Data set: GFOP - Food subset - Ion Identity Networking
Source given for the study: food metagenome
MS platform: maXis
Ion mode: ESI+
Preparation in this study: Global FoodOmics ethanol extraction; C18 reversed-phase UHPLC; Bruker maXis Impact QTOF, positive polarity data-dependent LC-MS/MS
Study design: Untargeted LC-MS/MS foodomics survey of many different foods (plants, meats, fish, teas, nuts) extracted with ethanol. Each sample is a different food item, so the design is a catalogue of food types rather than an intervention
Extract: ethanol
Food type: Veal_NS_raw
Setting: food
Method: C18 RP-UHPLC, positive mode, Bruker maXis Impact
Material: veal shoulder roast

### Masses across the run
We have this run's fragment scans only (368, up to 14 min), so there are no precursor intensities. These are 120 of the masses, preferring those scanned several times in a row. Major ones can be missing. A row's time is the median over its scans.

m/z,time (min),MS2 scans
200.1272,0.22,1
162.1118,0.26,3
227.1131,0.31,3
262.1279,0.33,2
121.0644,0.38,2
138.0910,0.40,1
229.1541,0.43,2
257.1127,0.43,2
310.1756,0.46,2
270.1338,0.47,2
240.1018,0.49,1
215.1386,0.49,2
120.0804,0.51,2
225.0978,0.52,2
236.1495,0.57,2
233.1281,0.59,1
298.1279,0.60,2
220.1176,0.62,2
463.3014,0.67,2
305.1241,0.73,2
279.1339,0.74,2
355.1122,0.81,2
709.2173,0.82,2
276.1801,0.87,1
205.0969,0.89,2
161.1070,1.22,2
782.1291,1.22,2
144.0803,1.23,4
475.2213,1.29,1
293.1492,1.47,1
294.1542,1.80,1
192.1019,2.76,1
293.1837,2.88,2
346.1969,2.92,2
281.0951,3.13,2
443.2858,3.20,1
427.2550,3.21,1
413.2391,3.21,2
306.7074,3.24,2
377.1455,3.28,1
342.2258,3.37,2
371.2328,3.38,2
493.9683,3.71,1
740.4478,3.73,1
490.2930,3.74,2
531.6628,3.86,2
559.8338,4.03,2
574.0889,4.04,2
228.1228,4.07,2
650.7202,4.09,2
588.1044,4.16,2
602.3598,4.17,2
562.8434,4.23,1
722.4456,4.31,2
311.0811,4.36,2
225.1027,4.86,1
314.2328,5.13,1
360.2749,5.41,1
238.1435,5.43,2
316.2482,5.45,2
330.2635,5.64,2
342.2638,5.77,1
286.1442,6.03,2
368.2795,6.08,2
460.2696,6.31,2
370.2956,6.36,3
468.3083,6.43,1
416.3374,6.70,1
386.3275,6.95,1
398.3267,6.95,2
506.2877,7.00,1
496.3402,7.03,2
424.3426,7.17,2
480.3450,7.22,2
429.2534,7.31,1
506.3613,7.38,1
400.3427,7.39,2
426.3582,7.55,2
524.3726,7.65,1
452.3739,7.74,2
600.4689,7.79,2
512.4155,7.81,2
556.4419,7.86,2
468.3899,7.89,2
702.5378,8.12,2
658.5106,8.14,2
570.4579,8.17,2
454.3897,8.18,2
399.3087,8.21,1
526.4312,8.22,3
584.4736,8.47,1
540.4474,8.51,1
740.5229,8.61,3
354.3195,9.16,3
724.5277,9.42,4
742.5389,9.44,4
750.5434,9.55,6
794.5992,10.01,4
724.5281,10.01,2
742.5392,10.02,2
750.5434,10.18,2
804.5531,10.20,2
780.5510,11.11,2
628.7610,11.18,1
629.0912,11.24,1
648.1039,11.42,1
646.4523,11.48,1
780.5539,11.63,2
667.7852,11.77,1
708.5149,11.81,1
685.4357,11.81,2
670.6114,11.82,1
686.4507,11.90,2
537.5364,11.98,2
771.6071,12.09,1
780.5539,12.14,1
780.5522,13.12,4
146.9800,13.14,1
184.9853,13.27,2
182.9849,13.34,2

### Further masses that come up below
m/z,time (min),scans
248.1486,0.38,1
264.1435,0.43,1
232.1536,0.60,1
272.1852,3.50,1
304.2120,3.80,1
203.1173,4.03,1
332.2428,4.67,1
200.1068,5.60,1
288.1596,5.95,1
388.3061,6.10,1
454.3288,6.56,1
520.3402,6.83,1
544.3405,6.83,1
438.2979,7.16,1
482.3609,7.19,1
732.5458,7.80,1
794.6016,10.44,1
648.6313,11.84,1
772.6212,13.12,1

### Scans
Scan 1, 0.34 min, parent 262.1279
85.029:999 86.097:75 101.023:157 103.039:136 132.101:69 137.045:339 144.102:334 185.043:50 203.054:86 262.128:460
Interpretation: Fragments are those of a acylcarnitine. Mass fits CAR 4:1;O2, C11H19NO6, as [M+H]+.
Fragment ions: 262.128 = C11H20NO6+ (precursor) | 203.054 = C8H11O6+ (loss of C3H9N) | 185.043 = C8H9O5+ | 144.102 = C7H14NO2+ | 132.101 = C6H14NO2+ | 103.039 = C4H7O3+ | 101.023 = C4H5O3+ | 86.097 = C5H12N+ | 85.029 = C4H5O2+

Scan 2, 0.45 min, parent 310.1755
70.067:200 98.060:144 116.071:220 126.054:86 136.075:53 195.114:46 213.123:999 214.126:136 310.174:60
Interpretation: Likely Pro-Pro-Pro, O=C(O)C1CCCN1C(=O)C1CCCN1C(=O)C1CCCN1 or a close isomer (C15H23N3O4, [M+H]+). Confidence 0.76. Class: Polypeptides.
Fragment ions: 310.174 = C15H24N3O4+ (precursor) | 213.123 = C10H17N2O3+ (loss of C5H7NO) | 136.075 = C8H10NO+ | 116.071 = C5H10NO2+ | 98.060 = C5H8NO+

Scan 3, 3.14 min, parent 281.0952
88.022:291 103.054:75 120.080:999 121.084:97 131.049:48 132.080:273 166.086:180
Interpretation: Likely 3-phenyl-2-(1,3-thiazolidine-4-carbonylamino)propanoic acid, O=C(O)C(Cc1ccccc1)NC(=O)C1CSCN1 or a close isomer (C13H16N2O3S, [M+H]+). Confidence 0.72. Class: Carboxylic acids and derivatives.
Fragment ions: 166.086 = C9H12NO2+ | 132.080 = C9H10N+ | 131.049 = C9H7O+ | 120.080 = C8H10N+ | 103.054 = C8H7+ | 88.022 = C3H6NS+

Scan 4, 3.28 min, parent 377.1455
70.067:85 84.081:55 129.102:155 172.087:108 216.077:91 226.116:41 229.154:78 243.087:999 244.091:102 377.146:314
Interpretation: [M+H]+ of C17H20N4O6; best candidate, uncertain: Riboflavin, Cc1cc2nc3c(=O)[nH]c(=O)nc-3n(CC(O)C(O)C(O)CO)c2cc1C. Confidence 0.69. Class: Pteridines and derivatives.
Fragment ions: 377.146 = C17H21N4O6+ (precursor) | 216.077 = C11H10N3O2+ | 172.087 = C10H10N3+ | 129.102 = C6H13N2O+ | 84.081 = C5H10N+
Ranked candidates for C17H20N4O6 [M+H]+: 0.69 Riboflavin, Cc1cc2nc3c(=O)[nH]c(=O)nc-3n(CC(O)C(O)C(O)CO)c2cc1C | 0.10 Cc1cc2nc3[nH]c(=O)n(CC(O)C(O)C(O)CO)c(=O)c3nc2cc1C | 0.07 Cc1cc2nc(-c3nnco3)c(=O)n(CC(O)C(O)C(O)CO)c2cc1C | 0.04 Cc1cccc2c1nc1c(=O)n(C)c(=O)nc-1n2CC(O)C(O)C(O)CO | 0.10 something else

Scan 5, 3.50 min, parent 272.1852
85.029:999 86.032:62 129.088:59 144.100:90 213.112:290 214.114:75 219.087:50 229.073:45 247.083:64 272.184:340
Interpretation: acylcarnitine; CAR 7:1; C14H25NO4; [M+H]+.
Fragment ions: 272.184 = C14H26NO4+ (precursor) | 213.112 = C11H17O4+ (loss of C3H9N) | 85.029 = C4H5O2+

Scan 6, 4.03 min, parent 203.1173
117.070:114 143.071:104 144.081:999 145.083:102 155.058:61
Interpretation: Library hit: N-Acetyltryptamine; C12H14N2O; [M+H]+; CC(=O)NCCc1c[nH]c2ccccc12. Class: Indoles and derivatives.
Fragment ions: 144.081 = C10H10N+ (*CCc1c[nH]c2ccccc12) | 117.070 = C9H9+ (loss of C3H6N2O)

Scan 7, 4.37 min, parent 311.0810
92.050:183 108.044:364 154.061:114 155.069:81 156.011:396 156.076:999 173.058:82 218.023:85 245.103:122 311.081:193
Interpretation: [M+H]+ of C12H14N4O4S, probably Sulfadimethoxine, COc1cc(NS(=O)(=O)c2ccc(N)cc2)nc(OC)n1. Confidence 0.79. Class: Benzene and substituted derivatives.
Fragment ions: 311.081 = C12H15N4O4S+ (precursor) | 245.103 = C12H13N4O2+ (loss of H2O2S) | 218.023 = C6H8N3O4S+ (*S(=O)(=O)Nc1cc(OC)nc(OC)n1) | 156.076 = C6H10N3O2+ (*Nc1cc(OC)nc(OC)n1) | 156.011 = C6H6NO2S+ (*S(=O)(=O)c1ccc(N)cc1) | 154.061 = C6H8N3O2+ (*Nc1cc(OC)nc(OC)n1) | 108.044 = C6H6NO+ | 92.050 = C6H6N+ (*c1ccc(N)cc1)
Ranked candidates for C12H14N4O4S [M+H]+: 0.79 Sulfadimethoxine, COc1cc(NS(=O)(=O)c2ccc(N)cc2)nc(OC)n1 | 0.09 sulphamoprine, COc1cc(OC)nc(NS(=O)(=O)c2ccc(N)cc2)n1 | 0.05 Sulfadoxine, COc1ncnc(NS(=O)(=O)c2ccc(N)cc2)c1OC | 0.07 something else

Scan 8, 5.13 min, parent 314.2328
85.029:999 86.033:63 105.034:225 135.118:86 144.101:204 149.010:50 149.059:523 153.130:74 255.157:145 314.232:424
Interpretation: Fragments are those of a acylcarnitine. Mass fits CAR 10:1, C17H31NO4, as [M+H]+.
Fragment ions: 314.232 = C17H32NO4+ (precursor) | 255.157 = C14H23O4+ (loss of C3H9N) | 149.059 = C9H9O2+ | 144.101 = C7H14NO2+ | 105.034 = C7H5O+ | 85.029 = C4H5O2+

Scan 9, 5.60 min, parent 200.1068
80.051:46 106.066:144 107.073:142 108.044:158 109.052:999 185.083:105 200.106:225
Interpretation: [M+H]+ of C13H13NO; a weak lead is 3-(4-methylanilino)phenol, Cc1ccc(Nc2cccc(O)c2)cc1 or something close to it. Confidence 0.51. Class: Benzene and substituted derivatives.
Fragment ions: 200.106 = C13H14NO+ (precursor) | 185.083 = C12H11NO+• | 109.052 = C6H7NO+• | 108.044 = C6H6NO+ (loss of C7H8) | 107.073 = C7H9N+• | 106.066 = C7H8N+ (loss of C6H6O)

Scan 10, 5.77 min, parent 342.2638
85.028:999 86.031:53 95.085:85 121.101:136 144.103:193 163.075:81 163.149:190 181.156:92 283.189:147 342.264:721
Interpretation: Lipid: CAR 12:1 (C19H35NO4, [M+H]+). Double-bond position and branching are not determined.
Fragment ions: 342.264 = C19H36NO4+ (precursor) | 283.189 = C16H27O4+ (loss of C3H9N) | 163.149 = C12H19+ | 163.075 = C10H11O2+ | 121.101 = C9H13+ | 95.085 = C7H11+ | 85.028 = C4H5O2+

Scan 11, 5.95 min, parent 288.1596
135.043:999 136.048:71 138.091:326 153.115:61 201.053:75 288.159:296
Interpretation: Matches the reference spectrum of Piperanine. Formula C17H21NO3, ion [M+H]+, structure c1cc2c(cc1CCC=CC(=O)N1CCCCC1)OCO2.
Fragment ions: 288.159 = C17H22NO3+ (precursor) | 138.091 = C8H12NO+ (*C=CC(=O)N1CCCCC1) | 135.043 = C8H7O2+ methylenedioxybenzyl or methoxybenzoyl

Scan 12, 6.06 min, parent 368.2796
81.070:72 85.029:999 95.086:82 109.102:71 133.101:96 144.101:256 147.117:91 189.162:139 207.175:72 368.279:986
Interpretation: acylcarnitine; CAR 14:2; C21H37NO4; [M+H]+.
Fragment ions: 368.279 = C21H38NO4+ (precursor) | 207.175 = C14H23O+ | 189.162 = C14H21+ | 147.117 = C11H15+ | 144.101 = C7H14NO2+ | 133.101 = C10H13+ | 109.102 = C8H13+ | 95.086 = C7H11+ | 85.029 = C4H5O2+ | 81.070 = C6H9+

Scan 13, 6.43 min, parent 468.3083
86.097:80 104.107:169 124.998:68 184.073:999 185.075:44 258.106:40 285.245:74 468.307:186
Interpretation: Fragments are those of a lysophosphatidylcholine. Mass fits LPC 14:0, C22H46NO7P, as [M+H]+.
Fragment ions: 468.307 = C22H47NO7P+ (precursor) | 184.073 = C5H15NO4P+ | 104.107 = C5H14NO+ | 86.097 = C5H12N+

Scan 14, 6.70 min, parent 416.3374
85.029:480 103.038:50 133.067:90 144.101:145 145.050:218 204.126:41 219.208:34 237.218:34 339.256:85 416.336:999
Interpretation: Lipid: CAR 16:0;O (C23H45NO5, [M+H]+).
Fragment ions: 416.336 = C23H46NO5+ (precursor) | 145.050 = C6H9O4+ | 144.101 = C7H14NO2+ | 103.038 = C4H7O3+ | 85.029 = C4H5O2+

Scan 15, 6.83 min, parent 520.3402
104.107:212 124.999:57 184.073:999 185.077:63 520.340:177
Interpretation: Lipid: LPC 18:2 (C26H50NO7P, [M+H]+).
Fragment ions: 520.340 = C26H51NO7P+ (precursor) | 184.073 = C5H15NO4P+ | 124.999 = C2H6O4P+ | 104.107 = C5H14NO+

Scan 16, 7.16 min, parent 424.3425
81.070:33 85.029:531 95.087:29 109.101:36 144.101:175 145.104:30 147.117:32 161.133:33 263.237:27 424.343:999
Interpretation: Fragments are those of a acylcarnitine. Mass fits CAR 18:2, C25H45NO4, as [M+H]+. The chain is known only by its carbons and double bonds.
Fragment ions: 424.343 = C25H46NO4+ (precursor) | 263.237 = C18H31O+ | 161.133 = C12H17+ | 147.117 = C11H15+ | 144.101 = C7H14NO2+ | 109.101 = C8H13+ | 85.029 = C4H5O2+ | 81.070 = C6H9+

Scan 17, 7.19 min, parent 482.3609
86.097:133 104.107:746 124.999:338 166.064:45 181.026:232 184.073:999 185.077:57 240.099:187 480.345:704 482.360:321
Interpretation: C24H52NO6P, [M+H]+: LPC O-16:0 or an isomer (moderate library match). Compound class: ether lysophosphatidylcholine.
Fragment ions: 482.360 = C24H53NO6P+ (precursor) | 240.099 = C8H19NO5P+ | 184.073 = C5H15NO4P+ | 181.026 = C5H10O5P+ | 124.999 = C2H6O4P+ | 104.107 = C5H14NO+

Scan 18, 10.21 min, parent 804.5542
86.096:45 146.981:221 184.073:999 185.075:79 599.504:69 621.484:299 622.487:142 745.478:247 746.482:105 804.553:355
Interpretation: Lipid PC 38:7 (C46H78NO8P, [M+H]+); chains and positions are not fixed. Confidence 0.93.
Fragment ions: 804.553 = C46H79NO8P+ (precursor) | 745.478 = C43H70O8P+ (loss of C3H9N) | 599.504 = C39H67O4+ | 184.073 = C5H15NO4P+ | 86.096 = C5H12N+

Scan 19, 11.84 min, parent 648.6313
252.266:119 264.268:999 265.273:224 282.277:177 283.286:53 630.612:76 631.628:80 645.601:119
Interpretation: Cer 18:1;O2/24:1, C42H81NO3, [M+H]+; ceramide by its class-specific fragments.
Fragment ions: 282.277 = C18H36NO+ | 264.268 = C18H34N+

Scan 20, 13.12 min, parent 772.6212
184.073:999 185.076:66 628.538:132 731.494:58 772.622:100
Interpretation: [M+H]+ of PC O-36:2, C44H86NO7P (rule-based lipid annotation).
Fragment ions: 772.622 = C44H87NO7P+ (precursor) | 628.538 = C37H75NO4P+ | 184.073 = C5H15NO4P+

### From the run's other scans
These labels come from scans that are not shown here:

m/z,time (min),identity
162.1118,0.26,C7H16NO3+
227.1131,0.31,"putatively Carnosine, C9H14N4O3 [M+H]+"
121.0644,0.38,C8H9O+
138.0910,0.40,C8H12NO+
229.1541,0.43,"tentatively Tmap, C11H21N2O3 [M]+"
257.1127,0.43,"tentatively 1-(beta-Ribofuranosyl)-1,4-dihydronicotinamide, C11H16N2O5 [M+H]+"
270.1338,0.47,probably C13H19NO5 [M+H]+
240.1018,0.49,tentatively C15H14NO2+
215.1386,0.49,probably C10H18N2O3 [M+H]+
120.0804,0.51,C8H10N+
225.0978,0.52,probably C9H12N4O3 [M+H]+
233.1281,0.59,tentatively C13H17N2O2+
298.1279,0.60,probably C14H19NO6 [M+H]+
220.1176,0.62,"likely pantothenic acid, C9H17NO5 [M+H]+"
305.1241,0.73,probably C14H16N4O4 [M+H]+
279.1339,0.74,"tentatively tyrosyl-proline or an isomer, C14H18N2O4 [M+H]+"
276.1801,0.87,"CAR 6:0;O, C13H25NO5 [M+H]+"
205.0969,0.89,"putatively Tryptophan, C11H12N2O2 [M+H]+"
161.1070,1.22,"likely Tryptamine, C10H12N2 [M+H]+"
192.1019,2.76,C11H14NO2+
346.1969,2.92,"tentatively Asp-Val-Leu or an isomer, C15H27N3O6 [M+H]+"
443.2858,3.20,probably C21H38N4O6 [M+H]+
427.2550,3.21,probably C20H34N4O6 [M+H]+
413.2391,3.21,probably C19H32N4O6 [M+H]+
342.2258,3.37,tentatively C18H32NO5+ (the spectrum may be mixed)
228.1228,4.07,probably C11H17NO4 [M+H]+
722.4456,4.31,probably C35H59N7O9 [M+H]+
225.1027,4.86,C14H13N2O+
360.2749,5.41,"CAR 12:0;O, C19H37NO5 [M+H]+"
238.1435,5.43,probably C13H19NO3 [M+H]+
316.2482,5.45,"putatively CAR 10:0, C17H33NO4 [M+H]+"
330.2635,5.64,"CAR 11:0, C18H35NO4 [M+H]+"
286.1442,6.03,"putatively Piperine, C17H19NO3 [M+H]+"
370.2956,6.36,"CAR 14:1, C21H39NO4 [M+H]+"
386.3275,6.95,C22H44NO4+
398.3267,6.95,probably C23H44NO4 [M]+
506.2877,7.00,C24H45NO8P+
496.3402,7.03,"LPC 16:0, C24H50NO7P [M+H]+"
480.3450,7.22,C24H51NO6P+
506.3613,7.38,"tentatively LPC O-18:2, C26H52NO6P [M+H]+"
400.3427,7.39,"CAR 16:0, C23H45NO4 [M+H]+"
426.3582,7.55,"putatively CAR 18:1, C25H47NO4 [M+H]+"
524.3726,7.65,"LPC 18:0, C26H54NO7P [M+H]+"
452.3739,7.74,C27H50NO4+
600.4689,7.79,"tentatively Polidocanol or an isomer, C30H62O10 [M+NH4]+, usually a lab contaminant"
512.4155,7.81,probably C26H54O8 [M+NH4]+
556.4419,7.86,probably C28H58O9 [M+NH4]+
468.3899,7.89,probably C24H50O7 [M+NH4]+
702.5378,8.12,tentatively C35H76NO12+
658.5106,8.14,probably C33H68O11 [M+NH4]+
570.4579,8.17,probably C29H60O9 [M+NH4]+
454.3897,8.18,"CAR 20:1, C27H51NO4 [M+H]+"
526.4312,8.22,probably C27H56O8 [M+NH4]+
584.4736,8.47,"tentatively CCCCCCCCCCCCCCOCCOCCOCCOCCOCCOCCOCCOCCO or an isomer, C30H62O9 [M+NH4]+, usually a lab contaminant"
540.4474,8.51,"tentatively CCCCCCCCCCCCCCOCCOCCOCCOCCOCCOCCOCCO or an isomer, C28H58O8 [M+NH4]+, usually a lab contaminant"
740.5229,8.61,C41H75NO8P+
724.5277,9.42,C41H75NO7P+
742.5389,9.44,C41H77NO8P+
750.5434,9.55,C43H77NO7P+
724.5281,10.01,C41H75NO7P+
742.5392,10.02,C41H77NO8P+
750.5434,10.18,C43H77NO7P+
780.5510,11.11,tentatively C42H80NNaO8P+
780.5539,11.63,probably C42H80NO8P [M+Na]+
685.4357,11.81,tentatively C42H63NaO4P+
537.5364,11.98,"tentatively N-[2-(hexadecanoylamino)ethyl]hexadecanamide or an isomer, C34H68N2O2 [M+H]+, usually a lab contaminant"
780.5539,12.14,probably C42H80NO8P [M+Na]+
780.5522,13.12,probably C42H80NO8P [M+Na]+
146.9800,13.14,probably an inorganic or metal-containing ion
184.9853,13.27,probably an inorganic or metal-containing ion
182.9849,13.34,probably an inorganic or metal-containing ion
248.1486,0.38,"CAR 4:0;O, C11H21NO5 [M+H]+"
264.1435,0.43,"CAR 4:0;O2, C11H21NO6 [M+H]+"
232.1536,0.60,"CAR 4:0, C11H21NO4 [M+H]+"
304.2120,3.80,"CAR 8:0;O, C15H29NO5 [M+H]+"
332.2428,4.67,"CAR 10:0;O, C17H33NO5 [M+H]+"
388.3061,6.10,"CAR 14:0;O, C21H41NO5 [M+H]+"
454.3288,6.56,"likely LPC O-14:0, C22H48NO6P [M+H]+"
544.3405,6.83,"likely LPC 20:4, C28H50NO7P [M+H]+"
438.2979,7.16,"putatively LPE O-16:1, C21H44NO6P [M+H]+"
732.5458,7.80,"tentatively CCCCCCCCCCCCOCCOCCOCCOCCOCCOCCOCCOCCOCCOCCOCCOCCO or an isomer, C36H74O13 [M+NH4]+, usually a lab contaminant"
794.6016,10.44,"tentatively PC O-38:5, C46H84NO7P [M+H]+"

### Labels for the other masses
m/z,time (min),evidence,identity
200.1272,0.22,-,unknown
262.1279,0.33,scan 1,"CAR 4:1;O2, C11H19NO6 [M+H]+"
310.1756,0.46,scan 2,"likely Pro-Pro-Pro or an isomer, C15H23N3O4 [M+H]+"
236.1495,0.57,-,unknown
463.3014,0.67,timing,probably [2M+H]+ of the molecule that gives 232.1536 (CAR 4:0)
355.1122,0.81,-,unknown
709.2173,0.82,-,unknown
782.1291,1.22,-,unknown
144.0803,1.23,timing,probably [M+H-NH3]+ of the molecule that gives 161.1070 (likely Tryptamine)
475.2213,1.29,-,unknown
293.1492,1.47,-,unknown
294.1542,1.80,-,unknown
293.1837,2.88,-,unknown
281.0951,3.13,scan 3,"likely 3-phenyl-2-(1,3-thiazolidine-4-carbonylamino)propanoic acid or an isomer, C13H16N2O3S [M+H]+"
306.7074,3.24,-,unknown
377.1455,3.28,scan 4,"tentatively Riboflavin, C17H20N4O6 [M+H]+"
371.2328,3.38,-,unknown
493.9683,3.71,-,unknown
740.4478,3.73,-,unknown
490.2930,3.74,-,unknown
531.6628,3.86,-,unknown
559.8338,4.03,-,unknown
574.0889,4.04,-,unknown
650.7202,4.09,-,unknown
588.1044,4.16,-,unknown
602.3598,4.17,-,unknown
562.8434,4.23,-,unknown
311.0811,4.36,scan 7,"likely Sulfadimethoxine, C12H14N4O4S [M+H]+, often an added standard"
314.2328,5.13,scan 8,"CAR 10:1, C17H31NO4 [M+H]+"
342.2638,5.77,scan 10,"CAR 12:1, C19H35NO4 [M+H]+"
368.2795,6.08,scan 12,"CAR 14:2, C21H37NO4 [M+H]+"
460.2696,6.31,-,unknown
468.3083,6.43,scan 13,"LPC 14:0, C22H46NO7P [M+H]+"
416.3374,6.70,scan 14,"CAR 16:0;O, C23H45NO5 [M+H]+"
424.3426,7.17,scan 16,"CAR 18:2, C25H45NO4 [M+H]+"
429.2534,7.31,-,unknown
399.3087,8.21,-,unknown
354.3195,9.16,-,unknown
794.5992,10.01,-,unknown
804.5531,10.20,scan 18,"PC 38:7, C46H78NO8P [M+H]+"
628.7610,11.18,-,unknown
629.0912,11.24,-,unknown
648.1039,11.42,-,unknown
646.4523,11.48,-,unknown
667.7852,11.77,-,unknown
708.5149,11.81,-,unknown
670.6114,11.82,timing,probably [M+Na]+ of the molecule that gives 648.6313 (Cer 18:1;O2/24:1)
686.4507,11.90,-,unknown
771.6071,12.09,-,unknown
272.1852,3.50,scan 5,"CAR 7:1, C14H25NO4 [M+H]+"
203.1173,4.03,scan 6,"putatively N-Acetyltryptamine, C12H14N2O [M+H]+"
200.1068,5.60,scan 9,"tentatively 3-(4-methylanilino)phenol or an isomer, C13H13NO [M+H]+"
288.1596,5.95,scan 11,"putatively Piperanine, C17H21NO3 [M+H]+"
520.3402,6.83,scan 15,"LPC 18:2, C26H50NO7P [M+H]+"
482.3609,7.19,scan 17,"tentatively LPC O-16:0 or an isomer, C24H52NO6P [M+H]+"
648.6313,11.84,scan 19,"Cer 18:1;O2/24:1, C42H81NO3 [M+H]+"
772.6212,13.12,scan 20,"PC O-36:2, C44H86NO7P [M+H]+"

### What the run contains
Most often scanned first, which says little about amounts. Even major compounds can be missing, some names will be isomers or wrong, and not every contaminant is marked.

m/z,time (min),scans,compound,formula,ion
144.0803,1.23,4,likely Tryptamine,C10H12N2,probably [M+H-NH3]+
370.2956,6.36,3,CAR 14:1,C21H39NO4,[M+H]+
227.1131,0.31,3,putatively Carnosine,C9H14N4O3,[M+H]+
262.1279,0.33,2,CAR 4:1;O2,C11H19NO6,[M+H]+
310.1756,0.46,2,likely Pro-Pro-Pro or an isomer,C15H23N3O4,[M+H]+
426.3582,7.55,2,putatively CAR 18:1,C25H47NO4,[M+H]+
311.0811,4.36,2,"likely Sulfadimethoxine, often an added standard",C12H14N4O4S,[M+H]+
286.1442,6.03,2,putatively Piperine,C17H19NO3,[M+H]+
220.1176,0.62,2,likely pantothenic acid,C9H17NO5,[M+H]+
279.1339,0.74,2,tentatively tyrosyl-proline or an isomer,C14H18N2O4,[M+H]+
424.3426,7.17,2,CAR 18:2,C25H45NO4,[M+H]+
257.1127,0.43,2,"tentatively 1-(beta-Ribofuranosyl)-1,4-dihydronicotinamide",C11H16N2O5,[M+H]+
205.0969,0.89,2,putatively Tryptophan,C11H12N2O2,[M+H]+
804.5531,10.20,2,PC 38:7,C46H78NO8P,[M+H]+
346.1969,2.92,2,tentatively Asp-Val-Leu or an isomer,C15H27N3O6,[M+H]+
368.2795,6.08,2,CAR 14:2,C21H37NO4,[M+H]+
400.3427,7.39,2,CAR 16:0,C23H45NO4,[M+H]+
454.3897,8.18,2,CAR 20:1,C27H51NO4,[M+H]+
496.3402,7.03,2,LPC 16:0,C24H50NO7P,[M+H]+
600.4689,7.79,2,"tentatively Polidocanol or an isomer, usually a lab contaminant",C30H62O10,[M+NH4]+
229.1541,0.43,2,tentatively Tmap,C11H21N2O3,[M]+
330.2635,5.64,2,CAR 11:0,C18H35NO4,[M+H]+
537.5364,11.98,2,"tentatively N-[2-(hexadecanoylamino)ethyl]hexadecanamide or an isomer, usually a lab contaminant",C34H68N2O2,[M+H]+
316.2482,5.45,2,putatively CAR 10:0,C17H33NO4,[M+H]+
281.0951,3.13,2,"likely 3-phenyl-2-(1,3-thiazolidine-4-carbonylamino)propanoic acid or an isomer",C13H16N2O3S,[M+H]+
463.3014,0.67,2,CAR 4:0,C11H21NO4,probably [2M+H]+
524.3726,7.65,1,LPC 18:0,C26H54NO7P,[M+H]+
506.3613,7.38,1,tentatively LPC O-18:2,C26H52NO6P,[M+H]+
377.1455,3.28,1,tentatively Riboflavin,C17H20N4O6,[M+H]+
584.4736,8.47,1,"tentatively CCCCCCCCCCCCCCOCCOCCOCCOCCOCCOCCOCCOCCO or an isomer, usually a lab contaminant",C30H62O9,[M+NH4]+
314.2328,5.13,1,CAR 10:1,C17H31NO4,[M+H]+
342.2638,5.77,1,CAR 12:1,C19H35NO4,[M+H]+
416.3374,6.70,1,CAR 16:0;O,C23H45NO5,[M+H]+
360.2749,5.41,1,CAR 12:0;O,C19H37NO5,[M+H]+
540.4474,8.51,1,"tentatively CCCCCCCCCCCCCCOCCOCCOCCOCCOCCOCCOCCO or an isomer, usually a lab contaminant",C28H58O8,[M+NH4]+
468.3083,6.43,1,LPC 14:0,C22H46NO7P,[M+H]+
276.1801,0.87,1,CAR 6:0;O,C13H25NO5,[M+H]+
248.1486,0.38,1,CAR 4:0;O,C11H21NO5,[M+H]+
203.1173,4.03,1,putatively N-Acetyltryptamine,C12H14N2O,[M+H]+
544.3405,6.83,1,likely LPC 20:4,C28H50NO7P,[M+H]+
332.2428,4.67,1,CAR 10:0;O,C17H33NO5,[M+H]+
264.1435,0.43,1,CAR 4:0;O2,C11H21NO6,[M+H]+
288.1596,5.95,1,putatively Piperanine,C17H21NO3,[M+H]+
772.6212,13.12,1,PC O-36:2,C44H86NO7P,[M+H]+
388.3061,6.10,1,CAR 14:0;O,C21H41NO5,[M+H]+
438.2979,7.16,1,putatively LPE O-16:1,C21H44NO6P,[M+H]+
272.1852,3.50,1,CAR 7:1,C14H25NO4,[M+H]+
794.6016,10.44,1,tentatively PC O-38:5,C46H84NO7P,[M+H]+
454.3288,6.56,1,likely LPC O-14:0,C22H48NO6P,[M+H]+
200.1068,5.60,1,tentatively 3-(4-methylanilino)phenol or an isomer,C13H13NO,[M+H]+
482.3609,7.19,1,tentatively LPC O-16:0 or an isomer,C24H52NO6P,[M+H]+
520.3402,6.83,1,LPC 18:2,C26H50NO7P,[M+H]+
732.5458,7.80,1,"tentatively CCCCCCCCCCCCOCCOCCOCCOCCOCCOCCOCCOCCOCCOCCOCCOCCO or an isomer, usually a lab contaminant",C36H74O13,[M+NH4]+
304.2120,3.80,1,CAR 8:0;O,C15H29NO5,[M+H]+
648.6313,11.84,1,Cer 18:1;O2/24:1,C42H81NO3,[M+H]+